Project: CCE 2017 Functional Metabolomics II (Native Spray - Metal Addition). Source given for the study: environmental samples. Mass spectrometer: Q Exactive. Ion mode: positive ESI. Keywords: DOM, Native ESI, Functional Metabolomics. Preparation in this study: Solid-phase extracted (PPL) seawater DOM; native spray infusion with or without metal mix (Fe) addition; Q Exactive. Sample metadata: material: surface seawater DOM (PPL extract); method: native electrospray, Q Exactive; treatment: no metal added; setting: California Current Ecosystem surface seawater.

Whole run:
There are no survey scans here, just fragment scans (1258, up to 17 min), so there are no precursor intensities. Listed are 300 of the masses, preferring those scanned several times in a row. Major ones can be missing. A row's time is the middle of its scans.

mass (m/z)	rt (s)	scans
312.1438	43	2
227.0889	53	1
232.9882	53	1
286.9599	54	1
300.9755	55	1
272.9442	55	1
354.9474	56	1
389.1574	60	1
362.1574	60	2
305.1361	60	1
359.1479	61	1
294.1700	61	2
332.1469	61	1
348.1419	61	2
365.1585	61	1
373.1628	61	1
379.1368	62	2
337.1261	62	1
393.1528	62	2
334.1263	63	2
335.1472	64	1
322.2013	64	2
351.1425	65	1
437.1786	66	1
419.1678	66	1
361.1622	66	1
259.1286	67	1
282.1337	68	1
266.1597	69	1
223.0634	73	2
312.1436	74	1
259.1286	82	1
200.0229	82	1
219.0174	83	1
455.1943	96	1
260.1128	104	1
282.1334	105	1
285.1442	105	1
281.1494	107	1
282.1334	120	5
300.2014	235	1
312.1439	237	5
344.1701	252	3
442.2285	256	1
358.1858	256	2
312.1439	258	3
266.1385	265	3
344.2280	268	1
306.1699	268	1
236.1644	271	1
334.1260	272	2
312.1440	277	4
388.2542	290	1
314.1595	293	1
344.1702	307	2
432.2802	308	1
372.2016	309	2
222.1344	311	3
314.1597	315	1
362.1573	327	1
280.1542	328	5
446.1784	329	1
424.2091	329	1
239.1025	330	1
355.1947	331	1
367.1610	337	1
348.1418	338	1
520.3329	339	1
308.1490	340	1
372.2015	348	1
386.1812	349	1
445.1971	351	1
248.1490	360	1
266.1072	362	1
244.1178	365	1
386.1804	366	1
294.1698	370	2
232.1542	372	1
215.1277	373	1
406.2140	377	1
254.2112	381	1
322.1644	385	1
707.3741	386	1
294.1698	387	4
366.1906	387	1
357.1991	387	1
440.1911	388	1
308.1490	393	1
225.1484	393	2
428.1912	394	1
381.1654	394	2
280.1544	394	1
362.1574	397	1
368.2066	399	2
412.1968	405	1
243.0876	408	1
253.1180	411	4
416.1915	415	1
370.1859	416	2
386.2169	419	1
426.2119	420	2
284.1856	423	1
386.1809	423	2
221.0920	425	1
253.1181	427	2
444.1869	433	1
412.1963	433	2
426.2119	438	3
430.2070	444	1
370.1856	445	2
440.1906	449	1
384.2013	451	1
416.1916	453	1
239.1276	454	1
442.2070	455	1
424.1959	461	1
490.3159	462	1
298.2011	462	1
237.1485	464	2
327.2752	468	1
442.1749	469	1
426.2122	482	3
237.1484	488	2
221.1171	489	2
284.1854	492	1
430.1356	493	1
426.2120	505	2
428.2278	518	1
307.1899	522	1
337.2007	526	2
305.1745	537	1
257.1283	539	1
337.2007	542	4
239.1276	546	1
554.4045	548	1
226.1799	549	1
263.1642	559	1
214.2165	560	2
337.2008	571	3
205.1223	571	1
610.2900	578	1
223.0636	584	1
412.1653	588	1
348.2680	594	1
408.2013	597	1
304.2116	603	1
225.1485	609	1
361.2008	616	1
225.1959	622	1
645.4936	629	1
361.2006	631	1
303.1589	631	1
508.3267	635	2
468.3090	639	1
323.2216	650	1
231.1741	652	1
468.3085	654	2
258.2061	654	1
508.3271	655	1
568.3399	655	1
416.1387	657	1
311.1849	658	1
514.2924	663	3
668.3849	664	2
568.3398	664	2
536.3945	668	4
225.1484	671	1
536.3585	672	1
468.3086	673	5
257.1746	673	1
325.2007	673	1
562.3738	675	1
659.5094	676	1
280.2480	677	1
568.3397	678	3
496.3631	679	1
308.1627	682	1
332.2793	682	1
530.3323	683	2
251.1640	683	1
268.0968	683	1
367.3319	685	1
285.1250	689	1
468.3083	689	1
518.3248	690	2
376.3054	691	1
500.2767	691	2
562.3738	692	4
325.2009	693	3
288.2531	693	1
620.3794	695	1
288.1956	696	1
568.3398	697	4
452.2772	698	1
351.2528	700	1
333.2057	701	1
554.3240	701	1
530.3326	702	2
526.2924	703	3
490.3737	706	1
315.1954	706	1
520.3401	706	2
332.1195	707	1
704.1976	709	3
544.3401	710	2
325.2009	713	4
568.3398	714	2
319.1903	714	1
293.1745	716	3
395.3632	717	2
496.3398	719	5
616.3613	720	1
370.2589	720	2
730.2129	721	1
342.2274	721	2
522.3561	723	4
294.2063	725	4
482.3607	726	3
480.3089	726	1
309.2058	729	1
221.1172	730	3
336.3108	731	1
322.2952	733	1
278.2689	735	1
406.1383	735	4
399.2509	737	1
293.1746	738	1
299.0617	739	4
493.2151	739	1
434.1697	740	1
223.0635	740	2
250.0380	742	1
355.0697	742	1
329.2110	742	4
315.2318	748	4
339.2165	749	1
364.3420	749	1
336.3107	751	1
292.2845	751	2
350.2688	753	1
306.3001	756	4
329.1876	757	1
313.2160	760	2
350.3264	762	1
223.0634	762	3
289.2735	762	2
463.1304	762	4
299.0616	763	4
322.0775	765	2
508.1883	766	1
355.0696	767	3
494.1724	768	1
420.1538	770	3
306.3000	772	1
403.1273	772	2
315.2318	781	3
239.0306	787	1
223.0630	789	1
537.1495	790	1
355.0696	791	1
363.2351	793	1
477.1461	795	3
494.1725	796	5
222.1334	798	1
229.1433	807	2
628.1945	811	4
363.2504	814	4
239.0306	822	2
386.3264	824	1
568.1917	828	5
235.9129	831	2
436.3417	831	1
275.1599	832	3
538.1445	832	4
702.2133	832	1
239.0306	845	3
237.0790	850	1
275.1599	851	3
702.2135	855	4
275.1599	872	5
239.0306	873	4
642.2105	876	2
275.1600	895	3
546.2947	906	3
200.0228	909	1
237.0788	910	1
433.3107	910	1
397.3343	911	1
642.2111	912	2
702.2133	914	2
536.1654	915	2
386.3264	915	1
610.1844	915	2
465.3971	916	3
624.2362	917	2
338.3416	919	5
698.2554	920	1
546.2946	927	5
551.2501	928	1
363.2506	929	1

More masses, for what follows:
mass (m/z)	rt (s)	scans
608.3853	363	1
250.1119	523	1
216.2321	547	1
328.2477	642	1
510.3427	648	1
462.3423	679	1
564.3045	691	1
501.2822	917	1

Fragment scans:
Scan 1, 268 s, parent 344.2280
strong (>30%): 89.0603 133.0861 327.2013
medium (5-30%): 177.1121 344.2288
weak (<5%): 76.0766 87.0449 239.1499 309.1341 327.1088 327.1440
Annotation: C14H30O8, seen as [M+NH4]+; assigned to heptaethylene glycol, OCCOCCOCCOCCOCCOCCOCCO. Likely class: Organooxygen compounds.
Assigned peaks:
  344.2288 C14H34NO8+ precursor
  327.2013 C14H31O8+ loss of NH3
  177.1121 C8H17O4+ (*CCOCCOCCOCCO)
  133.0861 C6H13O3+ (*CCOCCOCCO)
  89.0603 C4H9O2+ (*CCOCCO)
Ranked candidates for C14H30O8 [M+NH4]+:
  heptaethylene glycol, OCCOCCOCCOCCOCCOCCOCCO 0.94
  other 0.06

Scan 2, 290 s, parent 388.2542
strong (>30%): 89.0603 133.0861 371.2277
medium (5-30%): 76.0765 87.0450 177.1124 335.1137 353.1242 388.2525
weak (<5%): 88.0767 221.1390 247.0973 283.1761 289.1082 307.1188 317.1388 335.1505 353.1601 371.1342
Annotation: [M+NH4]+ of C16H34O9; best candidate, uncertain: Octaethylene glycol, OCCOCCOCCOCCOCCOCCOCCOCCO.
Assigned peaks:
  388.2525 C16H38NO9+ precursor
  371.2277 C16H35O9+ loss of NH3
  177.1124 C8H17O4+
  133.0861 C6H13O3+
  89.0603 C4H9O2+
  87.0450 C4H7O2+
Ranked candidates for C16H34O9 [M+NH4]+:
  Octaethylene glycol, OCCOCCOCCOCCOCCOCCOCCOCCO 0.60
  other 0.40

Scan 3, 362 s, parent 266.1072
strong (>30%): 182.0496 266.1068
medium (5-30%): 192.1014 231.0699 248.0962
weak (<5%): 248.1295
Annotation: [M+H]+ of C11H15N5OS, probably CSc1nc(NCC=C(C)CO)c2[nH]cnc2n1. Likely class: Imidazopyrimidines.
Assigned peaks:
  266.1068 C11H16N5OS+ precursor
  248.0962 C11H14N5S+ loss of H2O
  231.0699 C11H11N4S+ loss of H2O + NH3
  182.0496 C6H8N5S+ (*Nc1nc(SC)nc2nc[nH]c12)
Ranked candidates for C11H15N5OS [M+H]+:
  CSc1nc(NCC=C(C)CO)c2[nH]cnc2n1 0.79
  other 0.21

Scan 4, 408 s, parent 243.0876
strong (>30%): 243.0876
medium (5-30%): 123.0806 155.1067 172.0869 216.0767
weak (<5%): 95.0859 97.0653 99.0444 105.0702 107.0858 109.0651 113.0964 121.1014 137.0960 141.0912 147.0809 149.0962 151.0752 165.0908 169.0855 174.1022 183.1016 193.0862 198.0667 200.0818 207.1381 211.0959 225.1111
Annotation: [M+H]+ of C12H10N4O2; probably lumichrome, Cc1cc2nc3[nH]c(=O)[nH]c(=O)c3nc2cc1C or a near isomer.

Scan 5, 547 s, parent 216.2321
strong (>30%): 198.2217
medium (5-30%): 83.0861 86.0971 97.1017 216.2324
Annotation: A weak lead: SPB 13:0;O, C13H29NO, [M+H]+.
Assigned peaks:
  216.2324 C13H30NO+ precursor
  198.2217 C13H28N+ loss of H2O
  97.1017 C7H13+
  86.0971 C5H12N+
  83.0861 C6H11+

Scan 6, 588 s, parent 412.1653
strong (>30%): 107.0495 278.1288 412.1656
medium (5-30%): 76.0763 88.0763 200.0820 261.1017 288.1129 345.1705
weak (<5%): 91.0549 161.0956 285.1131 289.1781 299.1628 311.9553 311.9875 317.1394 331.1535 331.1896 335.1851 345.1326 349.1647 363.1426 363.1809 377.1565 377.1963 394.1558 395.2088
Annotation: [M+H]+ of C25H21N3O3. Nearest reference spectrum Coelenteramide, O=C(Cc1ccc(O)cc1)Nc1ncc(-c2ccc(O)cc2)nc1Cc1ccccc1; the fit is partial, so an isomer is as likely.
Assigned peaks:
  412.1656 C25H22N3O3+ precursor
  394.1558 C25H20N3O2+ loss of H2O
  288.1129 C18H14N3O+
  278.1288 C17H16N3O+
  200.0820 C11H10N3O+
  107.0495 C7H7O+
  91.0549 C7H7+

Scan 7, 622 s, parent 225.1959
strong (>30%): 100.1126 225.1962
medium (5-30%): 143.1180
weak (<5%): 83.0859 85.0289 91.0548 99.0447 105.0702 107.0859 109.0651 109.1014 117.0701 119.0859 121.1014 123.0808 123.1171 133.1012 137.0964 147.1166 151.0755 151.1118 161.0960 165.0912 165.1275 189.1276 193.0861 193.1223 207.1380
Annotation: [M+H]+ of C13H24N2O, probably Dicyclohexylurea, O=C(NC1CCCCC1)NC1CCCCC1.
Assigned peaks:
  225.1962 C13H25N2O+ precursor
  165.1275 C11H17O+ loss of C2H8N2
  151.1118 C10H15O+ loss of C3H10N2
  147.1166 C11H15+
  143.1180 C7H15N2O+ (*NC(=O)NC1CCCCC1)
  137.0964 C9H13O+ loss of C4H12N2
  133.1012 C10H13+
  123.1171 C9H15+
  123.0808 C8H11O+
  121.1014 C9H13+
  119.0859 C9H11+
  109.0651 C7H9O+
  107.0859 C8H11+
  105.0702 C8H9+
  100.1126 C6H14N+ (*NC1CCCCC1)
  91.0548 C7H7+
  83.0859 C6H11+ (*C1CCCCC1)
Ranked candidates for C13H24N2O [M+H]+:
  Dicyclohexylurea, O=C(NC1CCCCC1)NC1CCCCC1 0.70
  other 0.30

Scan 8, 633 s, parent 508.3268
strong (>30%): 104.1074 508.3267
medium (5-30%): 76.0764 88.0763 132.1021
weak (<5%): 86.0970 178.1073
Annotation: [M+H]+ of C28H45NO7; a weak lead is CCC=CCC=CCC=CCC=CCC=CCC(=O)OCC(O)COC(OCC[N+](C)(C)C)C(=O)[O-] or something close to it.
Assigned peaks:
  508.3267 C28H46NO7+ precursor
  178.1073 C7H16NO4+
  132.1021 C6H14NO2+
  104.1074 C5H14NO+
  88.0763 C4H10NO+
  86.0970 C5H12N+
  76.0764 C3H10NO+

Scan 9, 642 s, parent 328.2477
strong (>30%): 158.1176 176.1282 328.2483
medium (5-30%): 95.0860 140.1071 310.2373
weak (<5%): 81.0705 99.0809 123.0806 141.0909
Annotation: Level 3: C18H33NO4 | [M+H]+ | CC(C)CC1NC(=O)CCCCCCCC(C)OC(=O)CC1O or isomer.
Assigned peaks:
  328.2483 C18H34NO4+ precursor
  176.1282 C8H18NO3+
  158.1176 C8H16NO2+
  140.1071 C8H14NO+
  123.0806 C8H11O+

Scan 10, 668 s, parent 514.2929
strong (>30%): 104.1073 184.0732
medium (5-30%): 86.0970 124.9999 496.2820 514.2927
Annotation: Fragments are those of a lysophosphatidylcholine. Mass fits LPC 18:5, C26H44NO7P, as [M+H]+.
Assigned peaks:
  514.2927 C26H45NO7P+ precursor
  496.2820 C26H43NO6P+ loss of H2O
  184.0732 C5H15NO4P+
  124.9999 C2H6O4P+
  104.1073 C5H14NO+
  86.0970 C5H12N+

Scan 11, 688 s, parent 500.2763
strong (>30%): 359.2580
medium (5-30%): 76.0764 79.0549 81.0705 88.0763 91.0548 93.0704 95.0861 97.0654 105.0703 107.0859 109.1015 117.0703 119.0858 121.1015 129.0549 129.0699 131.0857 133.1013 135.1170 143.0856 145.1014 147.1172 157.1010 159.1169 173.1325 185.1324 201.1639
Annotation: Level 3: LPE 20:5 | C25H42NO7P | [M+H]+.
Assigned peaks:
  359.2580 C23H35O3+
  201.1639 C15H21+
  185.1324 C14H17+
  173.1325 C13H17+
  159.1169 C12H15+
  157.1010 C12H13+
  147.1172 C11H15+
  145.1014 C11H13+
  143.0856 C11H11+
  135.1170 C10H15+
  133.1013 C10H13+
  131.0857 C10H11+
  129.0699 C10H9+
  129.0549 C6H9O3+
  121.1015 C9H13+
  119.0858 C9H11+
  117.0703 C9H9+
  109.1015 C8H13+
  107.0859 C8H11+
  105.0703 C8H9+
  97.0654 C6H9O+
  95.0861 C7H11+
  93.0704 C7H9+
  91.0548 C7H7+
  88.0763 C4H10NO+
  81.0705 C6H9+
  79.0549 C6H7+
  76.0764 C3H10NO+

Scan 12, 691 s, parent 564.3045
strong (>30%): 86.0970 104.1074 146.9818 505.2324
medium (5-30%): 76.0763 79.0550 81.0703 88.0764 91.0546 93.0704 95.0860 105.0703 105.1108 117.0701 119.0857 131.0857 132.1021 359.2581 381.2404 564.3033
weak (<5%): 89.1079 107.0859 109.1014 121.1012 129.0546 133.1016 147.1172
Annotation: Likely the lipid LPC 20:5 (C28H48NO7P, [M+Na]+).
Assigned peaks:
  564.3033 C28H48NNaO7P+ precursor
  505.2324 C25H39NaO7P+ loss of C3H9N
  146.9818 C2H5NaO4P+
  132.1021 C6H14NO2+
  131.0857 C10H11+
  119.0857 C9H11+
  117.0701 C9H9+
  105.0703 C8H9+
  104.1074 C5H14NO+
  95.0860 C7H11+
  93.0704 C7H9+
  91.0546 C7H7+
  88.0764 C4H10NO+
  86.0970 C5H12N+
  81.0703 C6H9+
  79.0550 C6H7+
  76.0763 C3H10NO+

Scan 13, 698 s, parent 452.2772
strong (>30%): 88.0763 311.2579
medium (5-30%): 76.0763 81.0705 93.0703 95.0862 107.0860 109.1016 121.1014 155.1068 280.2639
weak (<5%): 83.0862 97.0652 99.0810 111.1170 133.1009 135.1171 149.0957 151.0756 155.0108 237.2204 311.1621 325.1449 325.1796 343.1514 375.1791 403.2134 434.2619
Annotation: lysophosphatidylethanolamine; LPE 16:1; C21H42NO7P; [M+H]+.
Assigned peaks:
  311.2579 C19H35O3+
  280.2639 C18H34NO+
  155.1068 C9H15O2+
  155.0108 C3H8O5P+
  121.1014 C9H13+
  109.1016 C8H13+
  107.0860 C8H11+
  97.0652 C6H9O+
  95.0862 C7H11+
  93.0703 C7H9+
  88.0763 C4H10NO+
  83.0862 C6H11+
  81.0705 C6H9+
  76.0763 C3H10NO+

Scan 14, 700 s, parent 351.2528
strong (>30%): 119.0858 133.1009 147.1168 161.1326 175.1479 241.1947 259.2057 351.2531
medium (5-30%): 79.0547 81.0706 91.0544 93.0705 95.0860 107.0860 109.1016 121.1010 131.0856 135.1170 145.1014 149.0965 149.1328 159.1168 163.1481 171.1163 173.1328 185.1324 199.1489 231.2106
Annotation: Likely the lipid MG 18:4 (C21H34O4, [M+H]+).
Assigned peaks:
  351.2531 C21H35O4+ precursor
  259.2057 C18H27O+ loss of C3H8O3
  231.2106 C17H27+
  185.1324 C14H17+
  175.1479 C13H19+
  173.1328 C13H17+
  163.1481 C12H19+
  161.1326 C12H17+
  159.1168 C12H15+
  149.1328 C11H17+
  149.0965 C10H13O+
  147.1168 C11H15+
  145.1014 C11H13+
  135.1170 C10H15+
  133.1009 C10H13+
  131.0856 C10H11+
  121.1010 C9H13+
  119.0858 C9H11+
  109.1016 C8H13+
  107.0860 C8H11+
  95.0860 C7H11+
  93.0705 C7H9+
  91.0544 C7H7+
  81.0706 C6H9+
  79.0547 C6H7+

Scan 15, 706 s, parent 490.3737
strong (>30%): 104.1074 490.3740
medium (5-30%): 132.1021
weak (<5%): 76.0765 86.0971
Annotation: [M+H]+ of C26H51NO7; probably LDGCC 16:0, CCCCCCCCCCCCCCCC(=O)OCC(O)COC(OCC[N+](C)(C)C)C(=O)[O-] or a near isomer.
Assigned peaks:
  490.3740 C26H52NO7+ precursor
  132.1021 C6H14NO2+
  104.1074 C5H14NO+

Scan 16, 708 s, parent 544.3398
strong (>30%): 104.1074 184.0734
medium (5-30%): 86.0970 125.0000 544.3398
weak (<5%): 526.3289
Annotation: lysophosphatidylcholine; LPC 20:4; C28H50NO7P; [M+H]+.
Assigned peaks:
  544.3398 C28H51NO7P+ precursor
  526.3289 C28H49NO6P+ loss of H2O
  184.0734 C5H15NO4P+
  125.0000 C2H6O4P+
  104.1074 C5H14NO+
  86.0970 C5H12N+

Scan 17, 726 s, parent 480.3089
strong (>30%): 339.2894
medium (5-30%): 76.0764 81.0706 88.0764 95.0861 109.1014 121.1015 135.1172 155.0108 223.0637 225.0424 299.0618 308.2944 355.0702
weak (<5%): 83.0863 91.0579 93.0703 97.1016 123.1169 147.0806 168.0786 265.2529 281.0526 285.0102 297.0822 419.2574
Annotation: Lipid: LPE 18:1 (C23H46NO7P, [M+H]+).
Assigned peaks:
  419.2574 C21H40O6P+ loss of C2H7NO
  339.2894 C21H39O3+
  168.0786 C5H15NO3P+
  155.0108 C3H8O5P+
  135.1172 C10H15+
  121.1015 C9H13+
  109.1014 C8H13+
  97.1016 C7H13+
  95.0861 C7H11+
  93.0703 C7H9+
  88.0764 C4H10NO+
  83.0863 C6H11+
  81.0706 C6H9+
  76.0764 C3H10NO+

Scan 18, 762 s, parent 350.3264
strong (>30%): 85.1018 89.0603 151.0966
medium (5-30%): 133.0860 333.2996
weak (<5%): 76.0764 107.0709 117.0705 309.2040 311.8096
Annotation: [M+NH4]+ of C19H40O4; a weak lead is 2-[2-(2-tridecoxyethoxy)ethoxy]ethanol, CCCCCCCCCCCCCOCCOCCOCCO or something close to it.
Assigned peaks:
  151.0966 C6H15O4+
  85.1018 C6H13+

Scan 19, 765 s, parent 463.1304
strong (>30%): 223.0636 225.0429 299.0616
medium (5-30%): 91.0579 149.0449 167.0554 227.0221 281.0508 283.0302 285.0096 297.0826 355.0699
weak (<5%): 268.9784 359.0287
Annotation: Level 2: C23H25F3N2O5S | [M+H-2H2O]+ | CC1CN(c2ccc(OC(F)(F)F)cc2)CC(C)N1S(=O)(=O)c1cccc2c1CC(C(=O)O)C2.
Assigned peaks:
  355.0699 C19H10F3N2O2+
  299.0616 C16H13NO3S+•
  297.0826 C20H10FN2+
  283.0302 C15H9NO3S+•
  91.0579 C4H11S+

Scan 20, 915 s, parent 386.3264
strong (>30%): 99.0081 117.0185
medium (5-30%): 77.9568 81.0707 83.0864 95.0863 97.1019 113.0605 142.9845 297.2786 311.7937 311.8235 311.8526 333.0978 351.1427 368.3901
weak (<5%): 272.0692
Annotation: [M+NH4]+ of C22H40O4; a weak lead is Octadecyl fumarate, CCCCCCCCCCCCCCCCCCOC(=O)C=CC(=O)O or something close to it.
Assigned peaks:
  297.2786 C19H37O2+ loss of C3H7NO2
  117.0185 C4H5O4+
  113.0605 C6H9O2+
  99.0081 C4H3O3+
  97.1019 C7H13+
  95.0863 C7H11+
  83.0864 C6H11+
  81.0707 C6H9+
Ranked candidates for C22H40O4 [M+NH4]+:
  Octadecyl fumarate, CCCCCCCCCCCCCCCCCCOC(=O)C=CC(=O)O 0.36
  dinonyl (Z)-but-2-enedioate, CCCCCCCCCOC(=O)C=CC(=O)OCCCCCCCCC 0.05
  other 0.59

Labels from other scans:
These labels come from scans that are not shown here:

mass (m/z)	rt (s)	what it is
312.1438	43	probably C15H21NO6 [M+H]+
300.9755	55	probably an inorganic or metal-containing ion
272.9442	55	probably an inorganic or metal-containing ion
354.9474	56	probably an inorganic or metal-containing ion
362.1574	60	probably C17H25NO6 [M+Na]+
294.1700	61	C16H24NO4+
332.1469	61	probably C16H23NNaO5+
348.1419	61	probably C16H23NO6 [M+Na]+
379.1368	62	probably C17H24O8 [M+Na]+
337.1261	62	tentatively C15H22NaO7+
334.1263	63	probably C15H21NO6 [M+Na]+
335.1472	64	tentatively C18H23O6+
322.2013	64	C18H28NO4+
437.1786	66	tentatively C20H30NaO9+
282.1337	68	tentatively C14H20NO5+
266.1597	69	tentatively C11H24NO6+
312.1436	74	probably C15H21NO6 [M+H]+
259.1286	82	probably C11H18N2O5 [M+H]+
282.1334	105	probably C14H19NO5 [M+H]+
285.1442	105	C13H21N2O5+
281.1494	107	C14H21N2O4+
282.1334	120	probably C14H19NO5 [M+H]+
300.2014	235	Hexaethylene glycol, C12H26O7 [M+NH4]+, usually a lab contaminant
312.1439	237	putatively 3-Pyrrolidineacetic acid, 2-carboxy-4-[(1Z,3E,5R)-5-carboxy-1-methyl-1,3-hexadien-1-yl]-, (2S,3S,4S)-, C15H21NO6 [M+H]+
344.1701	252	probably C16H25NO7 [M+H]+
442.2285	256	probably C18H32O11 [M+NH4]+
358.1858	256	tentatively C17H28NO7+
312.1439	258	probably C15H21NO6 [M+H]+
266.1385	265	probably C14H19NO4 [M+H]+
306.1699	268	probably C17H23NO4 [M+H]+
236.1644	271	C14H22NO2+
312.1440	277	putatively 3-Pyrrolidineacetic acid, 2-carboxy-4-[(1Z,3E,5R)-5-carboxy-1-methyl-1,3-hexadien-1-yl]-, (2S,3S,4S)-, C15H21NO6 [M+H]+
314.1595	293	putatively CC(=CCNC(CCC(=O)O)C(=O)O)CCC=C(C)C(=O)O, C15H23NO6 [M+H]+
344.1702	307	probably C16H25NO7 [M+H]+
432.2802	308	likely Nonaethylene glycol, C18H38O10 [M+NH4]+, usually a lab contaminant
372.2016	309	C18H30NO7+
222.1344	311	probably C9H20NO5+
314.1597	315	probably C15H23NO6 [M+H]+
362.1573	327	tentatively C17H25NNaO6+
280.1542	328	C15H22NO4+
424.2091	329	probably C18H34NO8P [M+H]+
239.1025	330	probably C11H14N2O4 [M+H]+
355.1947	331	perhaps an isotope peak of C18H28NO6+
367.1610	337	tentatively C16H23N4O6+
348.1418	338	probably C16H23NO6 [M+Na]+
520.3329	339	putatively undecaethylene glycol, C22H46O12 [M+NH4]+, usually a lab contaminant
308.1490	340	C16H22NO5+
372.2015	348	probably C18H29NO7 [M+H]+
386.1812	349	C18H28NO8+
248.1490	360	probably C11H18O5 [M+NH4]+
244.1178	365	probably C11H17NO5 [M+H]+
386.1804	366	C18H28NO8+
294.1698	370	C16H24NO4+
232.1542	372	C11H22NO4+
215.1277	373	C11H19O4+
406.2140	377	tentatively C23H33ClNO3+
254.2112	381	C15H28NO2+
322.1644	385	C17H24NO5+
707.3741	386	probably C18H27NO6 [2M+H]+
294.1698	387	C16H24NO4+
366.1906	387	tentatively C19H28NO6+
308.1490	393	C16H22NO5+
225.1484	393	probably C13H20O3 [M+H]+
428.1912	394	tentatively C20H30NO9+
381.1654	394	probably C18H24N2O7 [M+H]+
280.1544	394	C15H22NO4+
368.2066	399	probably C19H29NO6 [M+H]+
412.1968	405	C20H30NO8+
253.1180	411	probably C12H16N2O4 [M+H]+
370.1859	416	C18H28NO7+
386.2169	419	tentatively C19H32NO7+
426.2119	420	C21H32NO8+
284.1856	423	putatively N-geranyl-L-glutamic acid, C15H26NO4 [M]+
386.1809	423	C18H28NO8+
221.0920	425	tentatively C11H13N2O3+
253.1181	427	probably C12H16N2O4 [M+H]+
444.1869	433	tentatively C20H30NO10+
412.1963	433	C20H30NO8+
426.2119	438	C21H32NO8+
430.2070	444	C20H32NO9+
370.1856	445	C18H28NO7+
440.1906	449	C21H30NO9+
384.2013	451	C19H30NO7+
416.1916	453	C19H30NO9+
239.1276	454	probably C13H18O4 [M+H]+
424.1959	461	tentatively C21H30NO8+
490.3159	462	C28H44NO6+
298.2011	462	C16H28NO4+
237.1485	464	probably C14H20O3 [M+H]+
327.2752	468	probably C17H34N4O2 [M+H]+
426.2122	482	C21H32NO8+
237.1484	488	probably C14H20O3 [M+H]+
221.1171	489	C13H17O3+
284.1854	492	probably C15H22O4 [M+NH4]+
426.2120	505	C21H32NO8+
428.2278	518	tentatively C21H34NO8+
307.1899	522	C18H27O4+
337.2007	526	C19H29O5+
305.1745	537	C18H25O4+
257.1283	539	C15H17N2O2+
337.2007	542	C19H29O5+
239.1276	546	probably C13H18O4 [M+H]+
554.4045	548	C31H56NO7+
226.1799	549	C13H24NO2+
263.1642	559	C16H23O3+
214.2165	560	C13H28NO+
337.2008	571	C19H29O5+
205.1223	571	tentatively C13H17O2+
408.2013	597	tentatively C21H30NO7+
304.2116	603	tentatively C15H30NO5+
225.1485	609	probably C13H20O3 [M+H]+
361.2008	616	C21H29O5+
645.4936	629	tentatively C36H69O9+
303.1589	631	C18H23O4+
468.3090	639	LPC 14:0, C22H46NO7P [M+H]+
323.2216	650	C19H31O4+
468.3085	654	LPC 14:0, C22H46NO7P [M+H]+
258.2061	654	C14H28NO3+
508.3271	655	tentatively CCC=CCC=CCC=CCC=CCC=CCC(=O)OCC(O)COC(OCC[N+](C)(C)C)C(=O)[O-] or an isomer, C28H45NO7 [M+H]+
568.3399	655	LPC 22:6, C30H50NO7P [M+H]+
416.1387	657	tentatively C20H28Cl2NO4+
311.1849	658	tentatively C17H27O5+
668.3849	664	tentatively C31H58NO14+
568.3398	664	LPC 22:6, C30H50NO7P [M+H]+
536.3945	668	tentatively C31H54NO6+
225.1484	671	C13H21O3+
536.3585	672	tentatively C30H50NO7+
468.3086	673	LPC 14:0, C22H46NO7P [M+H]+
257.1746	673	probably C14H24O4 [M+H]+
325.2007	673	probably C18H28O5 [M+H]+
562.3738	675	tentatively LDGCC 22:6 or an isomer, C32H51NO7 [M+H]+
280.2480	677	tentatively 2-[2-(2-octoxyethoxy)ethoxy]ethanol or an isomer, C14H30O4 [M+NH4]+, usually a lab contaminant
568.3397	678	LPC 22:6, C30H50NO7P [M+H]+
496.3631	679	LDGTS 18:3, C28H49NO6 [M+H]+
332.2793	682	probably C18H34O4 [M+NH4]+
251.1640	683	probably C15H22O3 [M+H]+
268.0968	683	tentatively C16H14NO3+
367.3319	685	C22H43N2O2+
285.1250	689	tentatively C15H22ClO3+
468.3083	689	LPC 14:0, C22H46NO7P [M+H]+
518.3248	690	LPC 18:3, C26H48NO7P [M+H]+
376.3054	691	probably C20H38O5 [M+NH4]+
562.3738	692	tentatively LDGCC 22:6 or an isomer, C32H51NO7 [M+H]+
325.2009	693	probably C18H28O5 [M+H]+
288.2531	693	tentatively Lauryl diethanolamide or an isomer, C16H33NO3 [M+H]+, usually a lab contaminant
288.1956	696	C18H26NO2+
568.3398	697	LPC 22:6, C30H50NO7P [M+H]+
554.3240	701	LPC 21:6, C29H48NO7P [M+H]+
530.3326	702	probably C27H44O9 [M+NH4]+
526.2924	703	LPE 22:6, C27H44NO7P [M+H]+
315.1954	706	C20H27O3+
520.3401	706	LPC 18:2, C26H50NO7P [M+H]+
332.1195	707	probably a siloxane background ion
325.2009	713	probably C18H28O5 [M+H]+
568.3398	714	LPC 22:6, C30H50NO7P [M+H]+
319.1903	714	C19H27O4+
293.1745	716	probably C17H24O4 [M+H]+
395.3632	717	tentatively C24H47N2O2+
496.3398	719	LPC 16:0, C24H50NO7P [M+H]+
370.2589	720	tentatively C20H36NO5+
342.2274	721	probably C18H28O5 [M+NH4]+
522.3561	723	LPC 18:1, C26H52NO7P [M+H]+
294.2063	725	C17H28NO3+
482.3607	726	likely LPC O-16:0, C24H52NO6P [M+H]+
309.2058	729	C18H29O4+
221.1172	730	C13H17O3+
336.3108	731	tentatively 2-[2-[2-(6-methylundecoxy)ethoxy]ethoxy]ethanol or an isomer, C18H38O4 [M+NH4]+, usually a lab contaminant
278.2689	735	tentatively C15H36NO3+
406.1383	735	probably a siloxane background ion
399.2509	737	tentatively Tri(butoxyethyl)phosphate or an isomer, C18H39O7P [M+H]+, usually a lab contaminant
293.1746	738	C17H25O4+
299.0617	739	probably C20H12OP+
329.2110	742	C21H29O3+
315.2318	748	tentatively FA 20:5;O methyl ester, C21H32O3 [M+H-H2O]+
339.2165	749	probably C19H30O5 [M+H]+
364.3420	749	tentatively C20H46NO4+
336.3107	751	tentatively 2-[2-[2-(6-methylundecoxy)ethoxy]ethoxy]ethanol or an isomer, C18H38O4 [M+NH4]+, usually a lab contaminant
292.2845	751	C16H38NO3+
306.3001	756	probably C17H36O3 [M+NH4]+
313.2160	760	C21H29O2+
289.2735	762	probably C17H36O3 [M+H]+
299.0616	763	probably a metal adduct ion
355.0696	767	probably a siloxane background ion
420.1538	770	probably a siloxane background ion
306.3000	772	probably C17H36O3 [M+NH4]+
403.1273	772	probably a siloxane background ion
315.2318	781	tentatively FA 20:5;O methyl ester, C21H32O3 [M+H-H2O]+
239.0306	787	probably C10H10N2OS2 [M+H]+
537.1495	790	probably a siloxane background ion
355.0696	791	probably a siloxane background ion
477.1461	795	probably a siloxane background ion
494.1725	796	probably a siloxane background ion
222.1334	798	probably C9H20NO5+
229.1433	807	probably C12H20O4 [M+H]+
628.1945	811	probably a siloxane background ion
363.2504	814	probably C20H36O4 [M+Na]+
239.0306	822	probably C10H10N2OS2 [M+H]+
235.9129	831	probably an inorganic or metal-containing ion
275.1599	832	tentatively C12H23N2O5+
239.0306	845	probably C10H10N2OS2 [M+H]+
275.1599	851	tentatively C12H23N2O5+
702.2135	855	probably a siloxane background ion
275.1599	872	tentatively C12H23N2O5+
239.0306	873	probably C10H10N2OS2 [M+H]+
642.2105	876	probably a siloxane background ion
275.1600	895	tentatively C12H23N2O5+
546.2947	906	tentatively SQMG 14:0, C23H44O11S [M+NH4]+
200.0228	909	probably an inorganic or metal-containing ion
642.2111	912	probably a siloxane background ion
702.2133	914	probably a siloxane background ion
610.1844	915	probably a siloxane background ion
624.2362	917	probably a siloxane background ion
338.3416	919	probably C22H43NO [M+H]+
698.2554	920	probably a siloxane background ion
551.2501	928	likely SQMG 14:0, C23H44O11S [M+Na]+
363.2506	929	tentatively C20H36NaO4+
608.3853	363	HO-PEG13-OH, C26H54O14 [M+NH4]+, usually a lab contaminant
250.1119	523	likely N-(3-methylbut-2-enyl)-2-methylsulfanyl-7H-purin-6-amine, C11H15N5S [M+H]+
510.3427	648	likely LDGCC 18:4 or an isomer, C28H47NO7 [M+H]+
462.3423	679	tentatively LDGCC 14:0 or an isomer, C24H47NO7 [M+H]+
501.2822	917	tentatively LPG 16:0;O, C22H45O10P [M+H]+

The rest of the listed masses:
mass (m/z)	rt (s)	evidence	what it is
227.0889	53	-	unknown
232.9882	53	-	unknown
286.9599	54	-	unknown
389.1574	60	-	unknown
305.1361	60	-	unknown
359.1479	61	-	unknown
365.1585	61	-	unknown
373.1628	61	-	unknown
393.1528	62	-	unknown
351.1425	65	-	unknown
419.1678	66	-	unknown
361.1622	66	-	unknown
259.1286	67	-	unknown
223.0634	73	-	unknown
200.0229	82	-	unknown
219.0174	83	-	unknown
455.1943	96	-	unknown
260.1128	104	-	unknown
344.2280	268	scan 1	heptaethylene glycol, C14H30O8 [M+NH4]+, usually a lab contaminant
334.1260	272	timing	probably [M+Na]+ of the molecule that gives 312.1440 (C15H21NO6)
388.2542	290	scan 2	tentatively Octaethylene glycol, C16H34O9 [M+NH4]+, usually a lab contaminant
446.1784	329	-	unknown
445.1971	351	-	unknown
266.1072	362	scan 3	likely CSc1nc(NCC=C(C)CO)c2[nH]cnc2n1, C11H15N5OS [M+H]+
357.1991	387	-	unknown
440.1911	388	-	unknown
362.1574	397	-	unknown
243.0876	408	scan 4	likely lumichrome or an isomer, C12H10N4O2 [M+H]+
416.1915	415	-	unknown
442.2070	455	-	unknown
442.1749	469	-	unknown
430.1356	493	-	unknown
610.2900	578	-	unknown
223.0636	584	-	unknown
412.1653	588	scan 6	tentatively Coelenteramide or an isomer, C25H21N3O3 [M+H]+
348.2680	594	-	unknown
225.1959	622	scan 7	likely Dicyclohexylurea, C13H24N2O [M+H]+, usually a lab contaminant
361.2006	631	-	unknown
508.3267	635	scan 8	tentatively CCC=CCC=CCC=CCC=CCC=CCC(=O)OCC(O)COC(OCC[N+](C)(C)C)C(=O)[O-] or an isomer, C28H45NO7 [M+H]+
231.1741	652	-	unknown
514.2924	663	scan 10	LPC 18:5, C26H44NO7P [M+H]+
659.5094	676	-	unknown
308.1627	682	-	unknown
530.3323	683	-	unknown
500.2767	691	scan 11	LPE 20:5, C25H42NO7P [M+H]+
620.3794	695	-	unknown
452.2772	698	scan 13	LPE 16:1, C21H42NO7P [M+H]+
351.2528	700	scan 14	likely MG 18:4, C21H34O4 [M+H]+
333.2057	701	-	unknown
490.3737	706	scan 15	likely LDGCC 16:0 or an isomer, C26H51NO7 [M+H]+
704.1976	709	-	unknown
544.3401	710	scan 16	LPC 20:4, C28H50NO7P [M+H]+
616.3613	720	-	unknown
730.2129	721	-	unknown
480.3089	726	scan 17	LPE 18:1, C23H46NO7P [M+H]+
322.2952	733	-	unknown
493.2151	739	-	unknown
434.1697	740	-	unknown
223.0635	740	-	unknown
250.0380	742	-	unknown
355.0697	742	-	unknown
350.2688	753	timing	probably [M+NH4]+ of the molecule that gives 315.2318 (tentatively FA 20:5;O methyl ester)
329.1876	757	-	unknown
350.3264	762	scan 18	tentatively 2-[2-(2-tridecoxyethoxy)ethoxy]ethanol or an isomer, C19H40O4 [M+NH4]+, usually a lab contaminant
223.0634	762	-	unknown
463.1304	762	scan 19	putatively CC1CN(c2ccc(OC(F)(F)F)cc2)CC(C)N1S(=O)(=O)c1cccc2c1CC(C(=O)O)C2, C23H25F3N2O5S [M+H-2H2O]+
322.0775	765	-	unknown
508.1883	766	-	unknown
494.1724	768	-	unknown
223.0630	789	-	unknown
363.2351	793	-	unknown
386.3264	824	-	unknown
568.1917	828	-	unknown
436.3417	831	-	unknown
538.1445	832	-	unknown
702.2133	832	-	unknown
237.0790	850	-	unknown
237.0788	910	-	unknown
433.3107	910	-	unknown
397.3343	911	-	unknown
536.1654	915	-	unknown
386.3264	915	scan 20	tentatively Octadecyl fumarate or an isomer, C22H40O4 [M+NH4]+, usually a lab contaminant
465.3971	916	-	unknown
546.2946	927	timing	probably [M+NH4]+ of the molecule that gives 551.2501 (likely SQMG 14:0)
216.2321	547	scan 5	tentatively SPB 13:0;O, C13H29NO [M+H]+
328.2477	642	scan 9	tentatively CC(C)CC1NC(=O)CCCCCCCC(C)OC(=O)CC1O or an isomer, C18H33NO4 [M+H]+
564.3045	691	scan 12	likely LPC 20:5, C28H48NO7P [M+Na]+

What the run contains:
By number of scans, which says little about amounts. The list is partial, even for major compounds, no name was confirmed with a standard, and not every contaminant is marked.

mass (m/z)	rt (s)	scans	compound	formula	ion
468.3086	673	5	LPC 14:0	C22H46NO7P	[M+H]+
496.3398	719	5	LPC 16:0	C24H50NO7P	[M+H]+
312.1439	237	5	putatively 3-Pyrrolidineacetic acid, 2-carboxy-4-[(1Z,3E,5R)-5-carboxy-1-methyl-1,3-hexadien-1-yl]-, (2S,3S,4S)-	C15H21NO6	[M+H]+
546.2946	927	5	likely SQMG 14:0	C23H44O11S	probably [M+NH4]+
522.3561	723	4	LPC 18:1	C26H52NO7P	[M+H]+
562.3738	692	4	tentatively LDGCC 22:6 or an isomer	C32H51NO7	[M+H]+
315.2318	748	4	tentatively FA 20:5;O methyl ester	C21H32O3	[M+H-H2O]+
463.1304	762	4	putatively CC1CN(c2ccc(OC(F)(F)F)cc2)CC(C)N1S(=O)(=O)c1cccc2c1CC(C(=O)O)C2	C23H25F3N2O5S	[M+H-2H2O]+
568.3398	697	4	LPC 22:6	C30H50NO7P	[M+H]+
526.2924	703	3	LPE 22:6	C27H44NO7P	[M+H]+
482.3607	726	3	likely LPC O-16:0	C24H52NO6P	[M+H]+
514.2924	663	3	LPC 18:5	C26H44NO7P	[M+H]+
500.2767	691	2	LPE 20:5	C25H42NO7P	[M+H]+
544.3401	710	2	LPC 20:4	C28H50NO7P	[M+H]+
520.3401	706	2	LPC 18:2	C26H50NO7P	[M+H]+
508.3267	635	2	tentatively CCC=CCC=CCC=CCC=CCC=CCC(=O)OCC(O)COC(OCC[N+](C)(C)C)C(=O)[O-] or an isomer	C28H45NO7	[M+H]+
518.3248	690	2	LPC 18:3	C26H48NO7P	[M+H]+
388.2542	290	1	tentatively Octaethylene glycol, usually a lab contaminant	C16H34O9	[M+NH4]+
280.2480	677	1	tentatively 2-[2-(2-octoxyethoxy)ethoxy]ethanol or an isomer, usually a lab contaminant	C14H30O4	[M+NH4]+
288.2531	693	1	tentatively Lauryl diethanolamide or an isomer, usually a lab contaminant	C16H33NO3	[M+H]+
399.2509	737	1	tentatively Tri(butoxyethyl)phosphate or an isomer, usually a lab contaminant	C18H39O7P	[M+H]+
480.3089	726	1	LPE 18:1	C23H46NO7P	[M+H]+
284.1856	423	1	putatively N-geranyl-L-glutamic acid	C15H26NO4	[M]+
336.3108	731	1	tentatively 2-[2-[2-(6-methylundecoxy)ethoxy]ethoxy]ethanol or an isomer, usually a lab contaminant	C18H38O4	[M+NH4]+
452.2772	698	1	LPE 16:1	C21H42NO7P	[M+H]+
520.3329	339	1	putatively undecaethylene glycol, usually a lab contaminant	C22H46O12	[M+NH4]+
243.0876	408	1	likely lumichrome or an isomer	C12H10N4O2	[M+H]+
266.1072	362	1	likely CSc1nc(NCC=C(C)CO)c2[nH]cnc2n1	C11H15N5OS	[M+H]+
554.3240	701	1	LPC 21:6	C29H48NO7P	[M+H]+
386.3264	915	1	tentatively Octadecyl fumarate or an isomer, usually a lab contaminant	C22H40O4	[M+NH4]+
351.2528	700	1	likely MG 18:4	C21H34O4	[M+H]+
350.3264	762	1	tentatively 2-[2-(2-tridecoxyethoxy)ethoxy]ethanol or an isomer, usually a lab contaminant	C19H40O4	[M+NH4]+
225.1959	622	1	likely Dicyclohexylurea, usually a lab contaminant	C13H24N2O	[M+H]+
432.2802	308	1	likely Nonaethylene glycol, usually a lab contaminant	C18H38O10	[M+NH4]+
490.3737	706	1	likely LDGCC 16:0 or an isomer	C26H51NO7	[M+H]+
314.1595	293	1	putatively CC(=CCNC(CCC(=O)O)C(=O)O)CCC=C(C)C(=O)O	C15H23NO6	[M+H]+
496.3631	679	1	LDGTS 18:3	C28H49NO6	[M+H]+
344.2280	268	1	heptaethylene glycol, usually a lab contaminant	C14H30O8	[M+NH4]+
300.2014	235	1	Hexaethylene glycol, usually a lab contaminant	C12H26O7	[M+NH4]+
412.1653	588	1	tentatively Coelenteramide or an isomer	C25H21N3O3	[M+H]+
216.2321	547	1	tentatively SPB 13:0;O	C13H29NO	[M+H]+
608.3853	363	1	HO-PEG13-OH, usually a lab contaminant	C26H54O14	[M+NH4]+
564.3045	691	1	likely LPC 20:5	C28H48NO7P	[M+Na]+
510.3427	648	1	likely LDGCC 18:4 or an isomer	C28H47NO7	[M+H]+
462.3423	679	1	tentatively LDGCC 14:0 or an isomer	C24H47NO7	[M+H]+
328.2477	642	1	tentatively CC(C)CC1NC(=O)CCCCCCCC(C)OC(=O)CC1O or an isomer	C18H33NO4	[M+H]+
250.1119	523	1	likely N-(3-methylbut-2-enyl)-2-methylsulfanyl-7H-purin-6-amine	C11H15N5S	[M+H]+
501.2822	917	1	tentatively LPG 16:0;O	C22H45O10P	[M+H]+